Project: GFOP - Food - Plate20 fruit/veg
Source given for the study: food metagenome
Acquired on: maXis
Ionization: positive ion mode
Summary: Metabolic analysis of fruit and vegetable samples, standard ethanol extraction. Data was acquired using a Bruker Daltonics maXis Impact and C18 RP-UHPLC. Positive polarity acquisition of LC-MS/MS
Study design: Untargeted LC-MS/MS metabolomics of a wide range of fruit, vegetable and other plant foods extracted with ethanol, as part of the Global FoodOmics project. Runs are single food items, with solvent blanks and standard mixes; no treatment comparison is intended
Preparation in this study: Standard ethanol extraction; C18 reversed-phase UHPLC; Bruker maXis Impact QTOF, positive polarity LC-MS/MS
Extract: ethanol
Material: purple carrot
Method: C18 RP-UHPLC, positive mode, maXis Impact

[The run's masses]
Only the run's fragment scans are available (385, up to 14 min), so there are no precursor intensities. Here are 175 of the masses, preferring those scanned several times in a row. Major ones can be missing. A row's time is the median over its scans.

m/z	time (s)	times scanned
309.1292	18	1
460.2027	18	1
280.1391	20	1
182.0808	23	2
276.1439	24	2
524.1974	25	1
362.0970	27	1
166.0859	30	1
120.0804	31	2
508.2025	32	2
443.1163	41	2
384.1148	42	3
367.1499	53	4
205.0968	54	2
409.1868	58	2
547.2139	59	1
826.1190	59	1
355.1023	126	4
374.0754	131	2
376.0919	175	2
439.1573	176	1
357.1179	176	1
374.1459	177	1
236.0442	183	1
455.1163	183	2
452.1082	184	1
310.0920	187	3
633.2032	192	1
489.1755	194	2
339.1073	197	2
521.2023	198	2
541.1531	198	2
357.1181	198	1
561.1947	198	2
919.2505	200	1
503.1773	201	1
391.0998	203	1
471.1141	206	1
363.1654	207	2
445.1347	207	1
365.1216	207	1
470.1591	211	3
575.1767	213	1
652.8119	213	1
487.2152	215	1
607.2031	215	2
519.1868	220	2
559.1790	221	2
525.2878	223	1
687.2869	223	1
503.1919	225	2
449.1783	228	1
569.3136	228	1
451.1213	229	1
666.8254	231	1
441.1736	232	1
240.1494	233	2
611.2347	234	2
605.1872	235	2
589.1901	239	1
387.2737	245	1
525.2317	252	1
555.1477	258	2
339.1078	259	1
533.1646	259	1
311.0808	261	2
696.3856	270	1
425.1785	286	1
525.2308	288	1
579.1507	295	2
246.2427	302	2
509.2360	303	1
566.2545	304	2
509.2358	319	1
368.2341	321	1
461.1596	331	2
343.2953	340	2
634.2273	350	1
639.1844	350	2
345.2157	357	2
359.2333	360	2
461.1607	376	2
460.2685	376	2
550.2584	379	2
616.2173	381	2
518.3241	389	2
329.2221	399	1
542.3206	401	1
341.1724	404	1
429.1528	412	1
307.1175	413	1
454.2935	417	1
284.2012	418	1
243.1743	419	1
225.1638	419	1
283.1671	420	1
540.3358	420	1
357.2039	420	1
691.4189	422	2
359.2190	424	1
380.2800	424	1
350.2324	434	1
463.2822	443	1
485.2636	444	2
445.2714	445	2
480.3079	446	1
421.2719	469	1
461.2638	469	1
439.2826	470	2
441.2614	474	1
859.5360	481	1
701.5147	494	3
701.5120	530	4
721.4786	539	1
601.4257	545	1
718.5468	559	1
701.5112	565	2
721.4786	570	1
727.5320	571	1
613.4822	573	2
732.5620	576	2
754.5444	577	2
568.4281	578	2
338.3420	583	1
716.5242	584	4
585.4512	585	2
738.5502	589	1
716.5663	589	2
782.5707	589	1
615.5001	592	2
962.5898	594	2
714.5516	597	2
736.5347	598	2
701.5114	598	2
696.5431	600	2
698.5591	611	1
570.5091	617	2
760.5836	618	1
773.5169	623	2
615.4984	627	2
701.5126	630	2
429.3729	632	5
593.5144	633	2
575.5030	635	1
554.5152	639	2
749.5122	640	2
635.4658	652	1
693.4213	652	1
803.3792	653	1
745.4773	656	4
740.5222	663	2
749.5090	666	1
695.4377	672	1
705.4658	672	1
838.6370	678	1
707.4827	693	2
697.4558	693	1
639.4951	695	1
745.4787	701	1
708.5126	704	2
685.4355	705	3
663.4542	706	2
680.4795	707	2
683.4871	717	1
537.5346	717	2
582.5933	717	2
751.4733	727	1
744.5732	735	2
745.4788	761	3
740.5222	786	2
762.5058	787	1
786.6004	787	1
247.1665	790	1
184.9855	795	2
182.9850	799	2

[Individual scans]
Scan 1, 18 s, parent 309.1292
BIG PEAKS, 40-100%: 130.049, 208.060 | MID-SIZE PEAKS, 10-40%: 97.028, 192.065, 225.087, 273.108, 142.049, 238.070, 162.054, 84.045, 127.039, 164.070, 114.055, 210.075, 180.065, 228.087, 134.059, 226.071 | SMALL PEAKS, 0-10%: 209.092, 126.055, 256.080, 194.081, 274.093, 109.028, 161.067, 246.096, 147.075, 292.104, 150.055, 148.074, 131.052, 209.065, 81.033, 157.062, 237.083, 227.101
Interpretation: [M+H]+ of C11H20N2O8; best candidate, uncertain: NC(=O)CCC(NCC(=O)C(O)C(O)C(O)CO)C(=O)O. Confidence 0.55.
Peaks:
- 274.093: C11H16NO7+
- 273.108: C11H17N2O6+
- 256.080: C11H14NO6+
- 246.096: C10H16NO6+
- 238.070: C11H12NO5+
- 228.087: C10H14NO5+
- 226.071: C10H12NO5+
- 225.087: C10H13N2O4+
- 210.075: C10H12NO4+
- 209.092: C10H13N2O3+
- 208.060: C10H10NO4+
- 194.081: C10H12NO3+
- 192.065: C10H10NO3+
- 180.065: C9H10NO3+
- 164.070: C9H10NO2+
- 162.054: C9H8NO2+
- 150.055: C8H8NO2+
- 142.049: C6H8NO3+
- 134.059: C8H8NO+
- 130.049: C5H8NO3+
- 127.039: C6H7O3+
- 126.055: C6H8NO2+
- 114.055: C5H8NO2+
- 109.028: C6H5O2+
- 97.028: C5H5O2+
- 84.045: C4H6NO+
- 81.033: C5H5O+
Possible structures for C11H20N2O8 [M+H]+ (probability):
- NC(=O)CCC(NCC(=O)C(O)C(O)C(O)CO)C(=O)O: 55%
- something else: 45%

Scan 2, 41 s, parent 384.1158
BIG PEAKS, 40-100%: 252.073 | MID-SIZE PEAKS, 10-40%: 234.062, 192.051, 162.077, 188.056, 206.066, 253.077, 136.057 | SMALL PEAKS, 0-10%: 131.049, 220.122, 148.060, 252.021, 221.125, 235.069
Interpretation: S-N6-succinyladenosine, C14H17N5O8, [M+H]+, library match (level 2). SMILES c12ncn(C3OC(CO)C(O)C3O)c1ncnc2NC(CC(=O)O)C(=O)O.
Peaks:
- 252.073: C9H10N5O4+
- 192.051: C7H6N5O2+
- 162.077: C7H8N5+
- 148.060: C5H10NO4+

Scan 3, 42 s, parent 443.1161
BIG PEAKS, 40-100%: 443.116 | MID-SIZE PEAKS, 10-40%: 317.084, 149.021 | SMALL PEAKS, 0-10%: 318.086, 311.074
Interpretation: [M+Na]+ of C17H24O12; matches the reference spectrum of C1(COC2OCC(O)(CO)C2O)OC(Oc2c(C)occc2=O)C(O)C(O)C1O. Isomers are not excluded.
Peaks:
- 443.116: C17H24NaO12+ (precursor)
- 317.084: C11H18NaO9+
- 311.074: C12H16NaO8+
- 149.021: C6H6NaO3+

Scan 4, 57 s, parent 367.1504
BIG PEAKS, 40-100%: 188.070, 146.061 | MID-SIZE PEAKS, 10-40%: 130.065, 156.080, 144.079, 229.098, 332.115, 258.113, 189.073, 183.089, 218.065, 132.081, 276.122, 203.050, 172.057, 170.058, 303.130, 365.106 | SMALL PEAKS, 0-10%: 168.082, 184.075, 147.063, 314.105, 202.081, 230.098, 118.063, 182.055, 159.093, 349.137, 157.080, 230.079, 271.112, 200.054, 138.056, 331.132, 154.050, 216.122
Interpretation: Level 3: C17H22N2O7 | [M+H]+ | 1-beta-D-Glucopyranosyl-L-tryptophan or isomer | NC(Cc1cn(C2OC(CO)C(O)C(O)C2O)c2ccccc12)C(=O)O.
Peaks:
- 303.130: C13H21NO7+•
- 276.122: C15H18NO4+
- 258.113: C15H16NO3+
- 229.098: C13H13N2O2+
- 218.065: C8H12NO6+
- 188.070: C11H10NO2+
- 184.075: C12H10NO+
- 183.089: C9H13NO3+•
- 170.058: C8H10O4+•
- 156.080: C11H10N+
- 154.050: C7H8NO3+
- 146.061: C9H8NO+
- 132.081: C9H10N+
- 130.065: C9H8N+

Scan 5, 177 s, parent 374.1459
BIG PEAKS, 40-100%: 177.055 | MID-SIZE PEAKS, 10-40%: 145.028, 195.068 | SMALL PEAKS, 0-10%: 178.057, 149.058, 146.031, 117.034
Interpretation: Tentatively COc1cc(C=CC(=O)O)ccc1OC1OC(CO)C(O)C(O)C1O or a related isomer (C16H20O9, [M+NH4]+). Confidence 0.59.
Peaks:
- 195.068: C13H9NO+•
- 177.055: C10H9O3+
- 145.028: C9H5O2+

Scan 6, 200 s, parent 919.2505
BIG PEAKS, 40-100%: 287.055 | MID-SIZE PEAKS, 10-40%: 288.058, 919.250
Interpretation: Tentatively COc1cc(C=CC(=O)OCC2OC(Oc3cc4c(OC5OC(CO)C(O)C(O)C5O)cc(O)cc4[o+]c3-c3ccc(O)c(O)c3)C(OC3OCC(O)C(O)C3O)C(O)C2O)ccc1O or a related isomer (C42H47O23, [M]+). Confidence 0.52.
Peaks:
- 919.250: C42H47O23+ (precursor)
- 287.055: C15H11O6+
Possible structures for C42H47O23 [M]+ (probability):
- COc1cc(C=CC(=O)OCC2OC(Oc3cc4c(OC5OC(CO)C(O)C(O)C5O)cc(O)cc4[o+]c3-c3ccc(O)c(O)c3)C(OC3OCC(O)C(O)C3O)C(O)C2O)ccc1O: 14%
- COc1cc(C=CC(=O)OCC2OC(OCC3OC(Oc4cc5c(O)cc(O)cc5[o+]c4-c4ccc(O)c(O)c4)C(OCC4OC(O)C(O)C4O)C(O)C3O)C(O)C(O)C2O)ccc1O: 8%
- Cyanidin 3-xylosyl(feruloylglucosyl)galactoside, COc1cc(C=CC(=O)OCC2OC(OCC3OC(Oc4cc5c(O)cc(O)cc5[o+]c4-c4ccc(O)c(O)c4)C(OC4OCC(O)C(O)C4O)C(O)C3O)C(O)C(O)C2O)ccc1O: 7%
- something else: 71%

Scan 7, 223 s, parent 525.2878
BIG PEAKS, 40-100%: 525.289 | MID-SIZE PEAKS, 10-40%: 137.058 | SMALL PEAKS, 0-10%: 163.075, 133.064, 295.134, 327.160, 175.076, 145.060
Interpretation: Likely undecaethylene glycol, OCCOCCOCCOCCOCCOCCOCCOCCOCCOCCOCCO (C22H46O12, [M+Na]+). Another ion of the same compound would help confirm this. Confidence 0.81.
Peaks:
- 525.289: C22H46NaO12+ (precursor)
- 175.076: C11H11O2+
- 163.075: C10H11O2+
- 133.064: C9H9O+

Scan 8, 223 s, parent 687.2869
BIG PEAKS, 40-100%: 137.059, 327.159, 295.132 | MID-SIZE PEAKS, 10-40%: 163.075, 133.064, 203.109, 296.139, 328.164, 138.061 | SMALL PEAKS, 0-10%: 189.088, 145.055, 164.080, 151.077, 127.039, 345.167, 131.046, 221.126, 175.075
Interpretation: Level 2: Secoisolariciresinol diglucoside | C32H46O16 | [M+H]+ | COc1cc(CC(COC2OC(CO)C(O)C(O)C2O)C(COC2OC(CO)C(O)C(O)C2O)Cc2ccc(O)c(OC)c2)ccc1O No standard was run, so an isomer is possible.
Peaks:
- 327.159: C20H23O4+
- 295.132: C19H19O3+
- 163.075: C10H11O2+
- 137.059: C8H9O2+
- 133.064: C9H9O+
- 127.039: C6H7O3+

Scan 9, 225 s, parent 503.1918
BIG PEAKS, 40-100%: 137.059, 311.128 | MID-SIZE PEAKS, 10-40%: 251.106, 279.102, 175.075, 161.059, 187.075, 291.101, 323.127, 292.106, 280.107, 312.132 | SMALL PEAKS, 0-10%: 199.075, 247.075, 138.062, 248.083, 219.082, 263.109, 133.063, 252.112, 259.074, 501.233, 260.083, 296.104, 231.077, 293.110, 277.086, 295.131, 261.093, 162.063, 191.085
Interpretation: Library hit: Dehydrodiconiferyl alcohol 4-O-beta-D-glucopyranoside; C26H32O11; [M+H-H2O]+; COc1cc(C2Oc3c(OC)cc(C=CCO)cc3C2CO)ccc1OC1OC(CO)C(O)C(O)C1O. Stereochemistry is not determined.
Peaks:
- 323.127: C20H19O4+
- 311.128: C19H19O4+
- 291.101: C19H15O3+
- 279.102: C18H15O3+
- 277.086: C18H13O3+
- 259.074: C18H11O2+
- 251.106: C17H15O2+
- 247.075: C17H11O2+
- 199.075: C13H11O2+
- 191.085: C15H11+
- 187.075: C12H11O2+
- 175.075: C11H11O2+
- 161.059: C10H9O2+
- 137.059: C8H9O2+

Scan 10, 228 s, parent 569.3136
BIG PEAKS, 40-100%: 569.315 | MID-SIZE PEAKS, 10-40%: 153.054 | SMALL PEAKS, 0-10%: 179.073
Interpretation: Likely dodecaethylene glycol, OCCOCCOCCOCCOCCOCCOCCOCCOCCOCCOCCOCCO (C24H50O13, [M+Na]+). Another ion of the same compound would help confirm this. Confidence 0.86.
Peaks:
- 569.315: C24H50NaO13+ (precursor)
- 153.054: C8H9O3+

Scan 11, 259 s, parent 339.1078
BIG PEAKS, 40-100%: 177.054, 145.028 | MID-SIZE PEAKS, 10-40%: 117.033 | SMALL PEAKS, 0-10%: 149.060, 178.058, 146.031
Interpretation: Tentatively HY-N2723, COc1cc(C=CC(=O)OCC2OC(O)C(O)C(O)C2O)ccc1O or a related isomer (C16H20O9, [M+H-H2O]+). Confidence 0.51.
Peaks:
- 177.054: C10H9O3+
- 149.060: C9H9O2+
- 145.028: C9H5O2+
- 117.033: C8H5O+
Possible structures for C16H20O9 [M+H-H2O]+ (probability):
- HY-N2723, COc1cc(C=CC(=O)OCC2OC(O)C(O)C(O)C2O)ccc1O: 19%
- Feruloyl Hexoside, COc1cc(C=CC(=O)OC2OC(CO)C(O)C(O)C2O)ccc1O: 14%
- something else: 67%

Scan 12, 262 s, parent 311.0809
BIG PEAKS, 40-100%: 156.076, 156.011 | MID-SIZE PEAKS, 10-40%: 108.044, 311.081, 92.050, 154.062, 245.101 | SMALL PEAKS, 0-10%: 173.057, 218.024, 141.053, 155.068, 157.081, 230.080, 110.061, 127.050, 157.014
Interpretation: Likely Sulfadimethoxine, COc1cc(NS(=O)(=O)c2ccc(N)cc2)nc(OC)n1 (C12H14N4O4S, [M+H]+). Confidence 0.79.
Peaks:
- 311.081: C12H15N4O4S+ (precursor)
- 218.024: C6H8N3O4S+
- 156.076: C6H10N3O2+
- 156.011: C6H6NO2S+
- 154.062: C6H8N3O2+
- 108.044: C6H6NO+
- 92.050: C6H6N+
Possible structures for C12H14N4O4S [M+H]+ (probability):
- Sulfadimethoxine, COc1cc(NS(=O)(=O)c2ccc(N)cc2)nc(OC)n1: 79%
- sulphamoprine, COc1cc(OC)nc(NS(=O)(=O)c2ccc(N)cc2)n1: 9%
- Sulfadoxine, COc1ncnc(NS(=O)(=O)c2ccc(N)cc2)c1OC: 5%
- something else: 7%

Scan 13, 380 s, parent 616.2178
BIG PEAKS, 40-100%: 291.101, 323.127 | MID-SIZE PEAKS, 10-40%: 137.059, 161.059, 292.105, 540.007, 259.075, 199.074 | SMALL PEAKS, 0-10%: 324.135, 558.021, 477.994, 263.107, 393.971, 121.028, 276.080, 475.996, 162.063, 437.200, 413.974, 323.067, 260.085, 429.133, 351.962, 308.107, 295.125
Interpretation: Likely Quiquesetinerviusin a, COc1cc(C2Oc3c(OC)cc(C=CCOC(=O)c4ccc(O)cc4)cc3C2COC(=O)c2ccc(O)cc2)ccc1O (C34H30O10, [M+NH4]+). Confidence 0.74.
Peaks:
- 323.127: C20H19O4+
- 291.101: C19H15O3+
- 263.107: C18H15O2+
- 259.075: C18H11O2+
- 199.074: C13H11O2+
- 137.059: C8H9O2+
- 121.028: C7H5O2+
Possible structures for C34H30O10 [M+NH4]+ (probability):
- Quiquesetinerviusin a, COc1cc(C2Oc3c(OC)cc(C=CCOC(=O)c4ccc(O)cc4)cc3C2COC(=O)c2ccc(O)cc2)ccc1O: 74%
- something else: 26%

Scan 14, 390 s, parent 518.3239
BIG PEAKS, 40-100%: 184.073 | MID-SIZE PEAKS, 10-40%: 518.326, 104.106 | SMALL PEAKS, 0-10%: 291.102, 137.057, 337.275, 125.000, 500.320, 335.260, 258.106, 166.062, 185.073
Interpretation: Fragments are those of a lysophosphatidylcholine. Mass fits LPC 18:3, C26H48NO7P, as [M+H]+.
Peaks:
- 518.326: C26H49NO7P+ (precursor)
- 337.275: C21H37O3+
- 184.073: C5H15NO4P+
- 125.000: C2H6O4P+
- 104.106: C5H14NO+

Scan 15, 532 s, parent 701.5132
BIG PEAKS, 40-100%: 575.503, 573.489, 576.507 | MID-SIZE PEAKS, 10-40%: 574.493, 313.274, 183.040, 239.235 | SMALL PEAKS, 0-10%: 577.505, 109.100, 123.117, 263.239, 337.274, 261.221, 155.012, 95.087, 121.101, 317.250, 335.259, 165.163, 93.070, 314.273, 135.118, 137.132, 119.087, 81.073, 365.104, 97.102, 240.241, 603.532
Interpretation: Tentatively 1-palmitoyl-2-linoleoyl-glycero-3-phosphoethanol, CCCCCC=CCC=CCCCCCCCC(=O)OC(COC(=O)CCCCCCCCCCCCCCC)COP(=O)(O)OCC or a related isomer (C39H73O8P, [M+H]+). Confidence 0.55.
Peaks:
- 575.503: C37H67O4+
- 573.489: C37H65O4+
- 337.274: C21H37O3+
- 335.259: C21H35O3+
- 313.274: C19H37O3+
- 261.221: C18H29O+
- 239.235: C16H31O+
- 165.163: C12H21+
- 123.117: C9H15+
- 121.101: C9H13+
- 93.070: C7H9+

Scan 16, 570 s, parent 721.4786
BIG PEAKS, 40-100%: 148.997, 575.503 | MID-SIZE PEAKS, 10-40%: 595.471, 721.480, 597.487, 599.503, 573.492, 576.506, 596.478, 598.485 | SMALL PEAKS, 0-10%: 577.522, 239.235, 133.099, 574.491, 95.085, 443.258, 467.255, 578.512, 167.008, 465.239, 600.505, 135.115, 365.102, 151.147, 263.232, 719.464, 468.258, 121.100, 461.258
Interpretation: [M+Na]+ of C39H71O8P: CCC=CCC=CCC=CCCCCCCCC(=O)OC(COC(=O)CCCCCCCCCCCCCCC)COP(=O)(O)OCC, or an isomer much like it. Confidence 0.92.
Peaks:
- 721.480: C39H71NaO8P+ (precursor)
- 599.503: C37H68NaO4+
- 597.487: C37H66NaO4+
- 577.522: C37H69O4+
- 465.239: C23H39NaO6P+
- 443.258: C23H40O6P+
- 239.235: C16H31O+
- 167.008: C2H9NaO5P+
- 148.997: C2H7NaO4P+
- 95.085: C7H11+
Possible structures for C39H71O8P [M+Na]+ (probability):
- CCC=CCC=CCC=CCCCCCCCC(=O)OC(COC(=O)CCCCCCCCCCCCCCC)COP(=O)(O)OCC: 44%
- CCCC=CCC=CCCCCCCCC(=O)OC(COC(=O)CCCCCCCC=CCCCCCCCC)COP(=O)(O)OCC: 4%
- CCC=CCC=CCC=CCCCCCCCCCC(=O)OC(COC(=O)CCCCCCCCCCCCC)COP(=O)(O)OCC: 3%
- something else: 49%

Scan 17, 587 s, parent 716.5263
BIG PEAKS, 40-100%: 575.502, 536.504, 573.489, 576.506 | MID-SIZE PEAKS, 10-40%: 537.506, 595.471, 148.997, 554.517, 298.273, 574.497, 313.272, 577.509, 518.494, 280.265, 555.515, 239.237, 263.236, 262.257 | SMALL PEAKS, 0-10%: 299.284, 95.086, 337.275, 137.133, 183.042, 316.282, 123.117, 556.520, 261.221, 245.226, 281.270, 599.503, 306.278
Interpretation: PE 34:2, C39H74NO8P, [M+H]+; phosphatidylethanolamine by its class-specific fragments.
Peaks:
- 595.471: C32H68O7P+
- 575.502: C37H67O4+
- 574.497: C33H69NO4P+
- 573.489: C37H65O4+
- 555.515: C38H67O2+
- 554.517: C34H68NO4+
- 536.504: C34H66NO3+
- 518.494: C34H64NO2+
- 337.275: C21H37O3+
- 313.272: C19H37O3+
- 306.278: C20H36NO+
- 298.273: C18H36NO2+
- 280.265: C18H34NO+
- 263.236: C18H31O+
- 261.221: C18H29O+
- 245.226: C18H29+
- 239.237: C16H31O+
- 183.042: C5H12O5P+
- 137.133: C10H17+
- 123.117: C9H15+
- 95.086: C7H11+

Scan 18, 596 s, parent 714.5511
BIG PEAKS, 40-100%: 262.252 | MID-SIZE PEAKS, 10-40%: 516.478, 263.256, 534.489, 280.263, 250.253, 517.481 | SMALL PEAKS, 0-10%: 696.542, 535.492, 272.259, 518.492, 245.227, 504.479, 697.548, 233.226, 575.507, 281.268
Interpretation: Tentatively the lipid HexCer 34:2;O3 (C40H75NO9, [M+H]+). Confidence 0.53.
Peaks:
- 696.542: C40H74NO8+
- 534.489: C34H64NO3+
- 518.492: C34H64NO2+
- 516.478: C34H62NO2+
- 504.479: C33H62NO2+
- 280.263: C18H34NO+
- 272.259: C16H34NO2+
- 262.252: C18H32N+
- 250.253: C17H32N+
- 245.227: C18H29+
- 233.226: C17H29+

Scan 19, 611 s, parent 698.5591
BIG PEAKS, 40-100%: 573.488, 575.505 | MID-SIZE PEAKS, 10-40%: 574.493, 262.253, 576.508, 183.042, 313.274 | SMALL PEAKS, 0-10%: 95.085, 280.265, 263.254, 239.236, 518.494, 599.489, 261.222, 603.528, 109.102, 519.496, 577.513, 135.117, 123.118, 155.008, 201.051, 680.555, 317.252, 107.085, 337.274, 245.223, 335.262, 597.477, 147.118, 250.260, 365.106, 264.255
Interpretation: Tentatively the lipid HexCer 34:2;O2 (C40H75NO8, [M+H]+). Confidence 0.57.
Peaks:
- 599.489: C35H67O7+
- 575.505: C37H67O4+
- 573.488: C37H65O4+
- 518.494: C34H64NO2+
- 313.274: C19H37O3+
- 280.265: C18H34NO+
- 262.253: C18H32N+
- 261.222: C18H29O+
- 239.236: C16H31O+
- 135.117: C10H15+
- 109.102: C8H13+
- 107.085: C8H11+
- 95.085: C7H11+

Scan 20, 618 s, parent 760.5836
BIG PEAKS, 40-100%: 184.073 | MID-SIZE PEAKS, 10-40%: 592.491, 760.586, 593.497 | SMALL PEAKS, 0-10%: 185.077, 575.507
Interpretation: PC 34:1, C42H82NO8P, [M+H]+; phosphatidylcholine by its class-specific fragments.
Peaks:
- 760.586: C42H83NO8P+ (precursor)
- 592.491: C36H66NO5+
- 184.073: C5H15NO4P+

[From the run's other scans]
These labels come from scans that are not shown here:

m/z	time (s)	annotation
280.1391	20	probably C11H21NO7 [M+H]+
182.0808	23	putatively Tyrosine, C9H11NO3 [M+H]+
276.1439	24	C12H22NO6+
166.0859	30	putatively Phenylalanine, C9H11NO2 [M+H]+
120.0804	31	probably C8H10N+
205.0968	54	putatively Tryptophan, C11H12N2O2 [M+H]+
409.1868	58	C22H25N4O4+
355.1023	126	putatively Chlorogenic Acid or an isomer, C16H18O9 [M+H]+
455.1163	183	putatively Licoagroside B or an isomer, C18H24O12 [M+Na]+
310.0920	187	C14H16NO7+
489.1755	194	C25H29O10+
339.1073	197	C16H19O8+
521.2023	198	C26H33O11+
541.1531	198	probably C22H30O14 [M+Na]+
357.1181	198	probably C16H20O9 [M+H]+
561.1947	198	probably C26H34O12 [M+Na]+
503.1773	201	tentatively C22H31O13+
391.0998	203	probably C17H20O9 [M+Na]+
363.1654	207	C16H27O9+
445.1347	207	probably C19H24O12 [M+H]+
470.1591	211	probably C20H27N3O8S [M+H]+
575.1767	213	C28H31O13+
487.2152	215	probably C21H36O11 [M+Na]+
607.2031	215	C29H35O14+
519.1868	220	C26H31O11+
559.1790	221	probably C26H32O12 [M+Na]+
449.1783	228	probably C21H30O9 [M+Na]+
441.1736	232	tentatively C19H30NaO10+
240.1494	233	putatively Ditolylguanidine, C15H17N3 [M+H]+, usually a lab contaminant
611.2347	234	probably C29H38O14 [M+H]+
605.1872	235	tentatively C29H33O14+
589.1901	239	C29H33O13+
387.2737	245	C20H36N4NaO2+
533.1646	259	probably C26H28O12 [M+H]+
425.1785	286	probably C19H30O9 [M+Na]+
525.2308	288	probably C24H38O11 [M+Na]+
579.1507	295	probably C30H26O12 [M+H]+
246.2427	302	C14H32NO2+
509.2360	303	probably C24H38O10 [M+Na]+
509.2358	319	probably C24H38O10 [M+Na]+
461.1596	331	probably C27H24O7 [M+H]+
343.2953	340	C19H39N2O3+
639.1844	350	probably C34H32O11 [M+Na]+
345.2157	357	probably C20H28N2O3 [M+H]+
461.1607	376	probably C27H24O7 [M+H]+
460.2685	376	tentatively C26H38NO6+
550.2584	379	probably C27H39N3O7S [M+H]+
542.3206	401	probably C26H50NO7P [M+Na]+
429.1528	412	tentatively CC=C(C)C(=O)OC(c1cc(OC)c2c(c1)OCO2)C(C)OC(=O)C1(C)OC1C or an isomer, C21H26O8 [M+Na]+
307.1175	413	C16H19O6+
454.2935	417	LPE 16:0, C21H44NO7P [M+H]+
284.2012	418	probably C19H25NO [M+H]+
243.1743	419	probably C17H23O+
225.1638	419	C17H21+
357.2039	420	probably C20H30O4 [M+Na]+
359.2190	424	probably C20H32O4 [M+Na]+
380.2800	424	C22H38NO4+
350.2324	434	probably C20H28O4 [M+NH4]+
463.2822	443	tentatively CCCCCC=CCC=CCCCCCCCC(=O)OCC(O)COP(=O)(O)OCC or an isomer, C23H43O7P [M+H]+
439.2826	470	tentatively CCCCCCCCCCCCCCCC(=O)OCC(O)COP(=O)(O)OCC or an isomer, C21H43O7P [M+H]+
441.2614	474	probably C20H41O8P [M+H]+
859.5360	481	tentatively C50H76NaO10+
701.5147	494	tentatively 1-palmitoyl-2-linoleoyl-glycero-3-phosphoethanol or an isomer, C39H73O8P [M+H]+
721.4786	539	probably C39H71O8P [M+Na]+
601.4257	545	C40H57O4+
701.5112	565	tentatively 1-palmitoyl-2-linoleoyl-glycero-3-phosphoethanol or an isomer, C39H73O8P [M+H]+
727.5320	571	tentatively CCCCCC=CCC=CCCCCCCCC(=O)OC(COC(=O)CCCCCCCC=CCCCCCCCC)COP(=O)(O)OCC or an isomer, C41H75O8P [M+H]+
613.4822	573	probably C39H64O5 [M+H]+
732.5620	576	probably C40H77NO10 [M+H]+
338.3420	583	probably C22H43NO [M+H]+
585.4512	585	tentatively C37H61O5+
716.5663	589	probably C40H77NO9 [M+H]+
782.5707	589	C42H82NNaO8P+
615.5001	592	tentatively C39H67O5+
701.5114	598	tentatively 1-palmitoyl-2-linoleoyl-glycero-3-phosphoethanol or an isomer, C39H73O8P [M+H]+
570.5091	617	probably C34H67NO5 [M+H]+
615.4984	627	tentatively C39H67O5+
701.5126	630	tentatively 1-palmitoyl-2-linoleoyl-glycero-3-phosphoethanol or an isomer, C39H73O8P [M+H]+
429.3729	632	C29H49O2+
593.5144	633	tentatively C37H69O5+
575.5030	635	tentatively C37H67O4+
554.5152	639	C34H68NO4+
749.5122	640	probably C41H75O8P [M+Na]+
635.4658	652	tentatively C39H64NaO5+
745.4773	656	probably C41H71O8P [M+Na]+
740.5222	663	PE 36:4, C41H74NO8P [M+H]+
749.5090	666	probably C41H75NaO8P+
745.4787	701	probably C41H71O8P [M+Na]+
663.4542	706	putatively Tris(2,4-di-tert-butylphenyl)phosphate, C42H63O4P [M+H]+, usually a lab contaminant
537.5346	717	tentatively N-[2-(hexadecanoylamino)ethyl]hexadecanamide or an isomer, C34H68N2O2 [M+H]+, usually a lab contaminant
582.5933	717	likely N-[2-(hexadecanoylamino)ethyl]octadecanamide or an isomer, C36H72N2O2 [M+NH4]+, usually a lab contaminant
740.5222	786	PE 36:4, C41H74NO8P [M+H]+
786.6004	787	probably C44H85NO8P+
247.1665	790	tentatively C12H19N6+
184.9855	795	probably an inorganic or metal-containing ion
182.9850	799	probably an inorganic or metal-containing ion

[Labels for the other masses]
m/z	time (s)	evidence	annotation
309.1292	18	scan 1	tentatively NC(=O)CCC(NCC(=O)C(O)C(O)C(O)CO)C(=O)O, C11H20N2O8 [M+H]+
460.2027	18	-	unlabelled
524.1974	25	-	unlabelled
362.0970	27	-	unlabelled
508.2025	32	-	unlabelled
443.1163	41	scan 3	putatively Cc1occc(=O)c1OC1OC(COC2OCC(O)(CO)C2O)C(O)C(O)C1O or an isomer, C17H24O12 [M+Na]+
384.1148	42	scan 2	putatively S-N6-succinyladenosine, C14H17N5O8 [M+H]+
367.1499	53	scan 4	tentatively 1-beta-D-Glucopyranosyl-L-tryptophan or an isomer, C17H22N2O7 [M+H]+
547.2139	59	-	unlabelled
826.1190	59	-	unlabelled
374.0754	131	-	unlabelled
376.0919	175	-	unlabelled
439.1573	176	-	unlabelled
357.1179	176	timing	probably [M+H]+ of the molecule that gives 374.1459 (tentatively COc1cc(C=CC(=O)O)ccc1OC1OC(CO)C(O)C(O)C1O or an isomer)
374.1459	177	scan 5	tentatively COc1cc(C=CC(=O)O)ccc1OC1OC(CO)C(O)C(O)C1O or an isomer, C16H20O9 [M+NH4]+
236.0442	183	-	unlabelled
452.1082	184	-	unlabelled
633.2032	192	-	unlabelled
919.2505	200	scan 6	tentatively COc1cc(C=CC(=O)OCC2OC(Oc3cc4c(OC5OC(CO)C(O)C(O)C5O)cc(O)cc4[o+]c3-c3ccc(O)c(O)c3)C(OC3OCC(O)C(O)C3O)C(O)C2O)ccc1O or an isomer, C42H47O23 [M]+
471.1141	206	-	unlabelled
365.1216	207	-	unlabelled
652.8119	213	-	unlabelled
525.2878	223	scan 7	likely undecaethylene glycol, C22H46O12 [M+Na]+, usually a lab contaminant
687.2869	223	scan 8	putatively Secoisolariciresinol diglucoside or an isomer, C32H46O16 [M+H]+
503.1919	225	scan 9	putatively Dehydrodiconiferyl alcohol 4-O-beta-D-glucopyranoside or an isomer, C26H32O11 [M+H-H2O]+
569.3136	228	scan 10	likely dodecaethylene glycol, C24H50O13 [M+Na]+, usually a lab contaminant
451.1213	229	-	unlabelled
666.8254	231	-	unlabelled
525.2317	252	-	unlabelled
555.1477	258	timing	probably [M+Na]+ of the molecule that gives 533.1646 (C26H28O12)
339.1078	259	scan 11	tentatively HY-N2723 or an isomer, C16H20O9 [M+H-H2O]+
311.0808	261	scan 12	likely Sulfadimethoxine, C12H14N4O4S [M+H]+, often an added standard
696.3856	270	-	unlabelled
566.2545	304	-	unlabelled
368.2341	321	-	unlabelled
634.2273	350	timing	probably [M+NH4]+ of the molecule that gives 639.1844 (C34H32O11)
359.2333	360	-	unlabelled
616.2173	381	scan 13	likely Quiquesetinerviusin a, C34H30O10 [M+NH4]+
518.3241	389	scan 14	LPC 18:3, C26H48NO7P [M+H]+
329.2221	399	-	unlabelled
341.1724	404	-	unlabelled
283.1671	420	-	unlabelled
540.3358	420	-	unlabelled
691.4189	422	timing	probably [2M+Na]+ of the molecule that gives 357.2039 (C20H30O4)
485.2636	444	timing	probably [M+Na]+ of the molecule that gives 463.2822 (tentatively CCCCCC=CCC=CCCCCCCCC(=O)OCC(O)COP(=O)(O)OCC or an isomer)
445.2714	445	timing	probably [M+H-H2O]+ of the molecule that gives 463.2822 (tentatively CCCCCC=CCC=CCCCCCCCC(=O)OCC(O)COP(=O)(O)OCC or an isomer)
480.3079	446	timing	probably [M+NH4]+ of the molecule that gives 463.2822 (tentatively CCCCCC=CCC=CCCCCCCCC(=O)OCC(O)COP(=O)(O)OCC or an isomer)
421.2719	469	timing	probably [M+H-H2O]+ of the molecule that gives 439.2826 (tentatively CCCCCCCCCCCCCCCC(=O)OCC(O)COP(=O)(O)OCC or an isomer)
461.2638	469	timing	probably [M+Na]+ of the molecule that gives 439.2826 (tentatively CCCCCCCCCCCCCCCC(=O)OCC(O)COP(=O)(O)OCC or an isomer)
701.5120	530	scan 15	tentatively 1-palmitoyl-2-linoleoyl-glycero-3-phosphoethanol or an isomer, C39H73O8P [M+H]+
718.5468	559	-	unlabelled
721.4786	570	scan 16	CCC=CCC=CCC=CCCCCCCCC(=O)OC(COC(=O)CCCCCCCCCCCCCCC)COP(=O)(O)OCC or an isomer, C39H71O8P [M+Na]+
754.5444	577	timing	probably [M+Na]+ of the molecule that gives 732.5620 (C40H77NO10)
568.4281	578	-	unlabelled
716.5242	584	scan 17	PE 34:2, C39H74NO8P [M+H]+
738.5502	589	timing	probably [M+Na]+ of the molecule that gives 716.5663 (C40H77NO9)
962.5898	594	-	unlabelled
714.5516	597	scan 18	tentatively HexCer 34:2;O3, C40H75NO9 [M+H]+
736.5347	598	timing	probably [M+Na]+ of the molecule that gives 714.5516 (tentatively HexCer 34:2;O3)
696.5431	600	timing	probably [M+H-H2O]+ of the molecule that gives 714.5516 (tentatively HexCer 34:2;O3)
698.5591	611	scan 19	tentatively HexCer 34:2;O2, C40H75NO8 [M+H]+
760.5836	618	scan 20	PC 34:1, C42H82NO8P [M+H]+
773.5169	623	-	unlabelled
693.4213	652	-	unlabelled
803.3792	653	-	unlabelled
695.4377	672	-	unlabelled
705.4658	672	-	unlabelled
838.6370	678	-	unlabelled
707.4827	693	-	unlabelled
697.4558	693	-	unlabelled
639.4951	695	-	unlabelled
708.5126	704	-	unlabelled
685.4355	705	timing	probably [M+Na]+ of the molecule that gives 663.4542 (putatively Tris(2,4-di-tert-butylphenyl)phosphate), usually a lab contaminant
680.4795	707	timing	probably [M+NH4]+ of the molecule that gives 663.4542 (putatively Tris(2,4-di-tert-butylphenyl)phosphate), usually a lab contaminant
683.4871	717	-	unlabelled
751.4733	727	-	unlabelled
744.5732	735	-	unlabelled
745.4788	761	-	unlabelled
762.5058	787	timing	probably [M+Na]+ of the molecule that gives 740.5222 (PE 36:4)

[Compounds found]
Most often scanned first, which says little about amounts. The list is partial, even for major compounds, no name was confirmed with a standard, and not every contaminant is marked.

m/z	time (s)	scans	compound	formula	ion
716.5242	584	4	PE 34:2	C39H74NO8P	[M+H]+
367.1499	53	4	tentatively 1-beta-D-Glucopyranosyl-L-tryptophan or an isomer	C17H22N2O7	[M+H]+
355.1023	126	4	putatively Chlorogenic Acid or an isomer	C16H18O9	[M+H]+
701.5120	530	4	tentatively 1-palmitoyl-2-linoleoyl-glycero-3-phosphoethanol or an isomer	C39H73O8P	[M+H]+
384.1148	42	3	putatively S-N6-succinyladenosine	C14H17N5O8	[M+H]+
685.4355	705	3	putatively Tris(2,4-di-tert-butylphenyl)phosphate, usually a lab contaminant	C42H63O4P	probably [M+Na]+
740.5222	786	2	PE 36:4	C41H74NO8P	[M+H]+
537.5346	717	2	tentatively N-[2-(hexadecanoylamino)ethyl]hexadecanamide or an isomer, usually a lab contaminant	C34H68N2O2	[M+H]+
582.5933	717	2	likely N-[2-(hexadecanoylamino)ethyl]octadecanamide or an isomer, usually a lab contaminant	C36H72N2O2	[M+NH4]+
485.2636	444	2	tentatively CCCCCC=CCC=CCCCCCCCC(=O)OCC(O)COP(=O)(O)OCC or an isomer	C23H43O7P	probably [M+Na]+
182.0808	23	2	putatively Tyrosine	C9H11NO3	[M+H]+
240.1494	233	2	putatively Ditolylguanidine, usually a lab contaminant	C15H17N3	[M+H]+
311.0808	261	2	likely Sulfadimethoxine, often an added standard	C12H14N4O4S	[M+H]+
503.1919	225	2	putatively Dehydrodiconiferyl alcohol 4-O-beta-D-glucopyranoside or an isomer	C26H32O11	[M+H-H2O]+
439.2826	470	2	tentatively CCCCCCCCCCCCCCCC(=O)OCC(O)COP(=O)(O)OCC or an isomer	C21H43O7P	[M+H]+
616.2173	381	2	likely Quiquesetinerviusin a	C34H30O10	[M+NH4]+
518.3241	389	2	LPC 18:3	C26H48NO7P	[M+H]+
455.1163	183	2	putatively Licoagroside B or an isomer	C18H24O12	[M+Na]+
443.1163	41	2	putatively Cc1occc(=O)c1OC1OC(COC2OCC(O)(CO)C2O)C(O)C(O)C1O or an isomer	C17H24O12	[M+Na]+
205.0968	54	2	putatively Tryptophan	C11H12N2O2	[M+H]+
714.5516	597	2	tentatively HexCer 34:2;O3	C40H75NO9	[M+H]+
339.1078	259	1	tentatively HY-N2723 or an isomer	C16H20O9	[M+H-H2O]+
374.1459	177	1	tentatively COc1cc(C=CC(=O)O)ccc1OC1OC(CO)C(O)C(O)C1O or an isomer	C16H20O9	[M+NH4]+
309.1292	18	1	tentatively NC(=O)CCC(NCC(=O)C(O)C(O)C(O)CO)C(=O)O	C11H20N2O8	[M+H]+
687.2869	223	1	putatively Secoisolariciresinol diglucoside or an isomer	C32H46O16	[M+H]+
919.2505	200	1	tentatively COc1cc(C=CC(=O)OCC2OC(Oc3cc4c(OC5OC(CO)C(O)C(O)C5O)cc(O)cc4[o+]c3-c3ccc(O)c(O)c3)C(OC3OCC(O)C(O)C3O)C(O)C2O)ccc1O or an isomer	C42H47O23	[M]+
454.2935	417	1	LPE 16:0	C21H44NO7P	[M+H]+
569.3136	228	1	likely dodecaethylene glycol, usually a lab contaminant	C24H50O13	[M+Na]+
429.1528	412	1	tentatively CC=C(C)C(=O)OC(c1cc(OC)c2c(c1)OCO2)C(C)OC(=O)C1(C)OC1C or an isomer	C21H26O8	[M+Na]+
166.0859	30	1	putatively Phenylalanine	C9H11NO2	[M+H]+
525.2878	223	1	likely undecaethylene glycol, usually a lab contaminant	C22H46O12	[M+Na]+
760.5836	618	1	PC 34:1	C42H82NO8P	[M+H]+
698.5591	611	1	tentatively HexCer 34:2;O2	C40H75NO8	[M+H]+
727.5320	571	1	tentatively CCCCCC=CCC=CCCCCCCCC(=O)OC(COC(=O)CCCCCCCC=CCCCCCCCC)COP(=O)(O)OCC or an isomer	C41H75O8P	[M+H]+
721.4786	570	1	CCC=CCC=CCC=CCCCCCCCC(=O)OC(COC(=O)CCCCCCCCCCCCCCC)COP(=O)(O)OCC or an isomer	C39H71O8P	[M+Na]+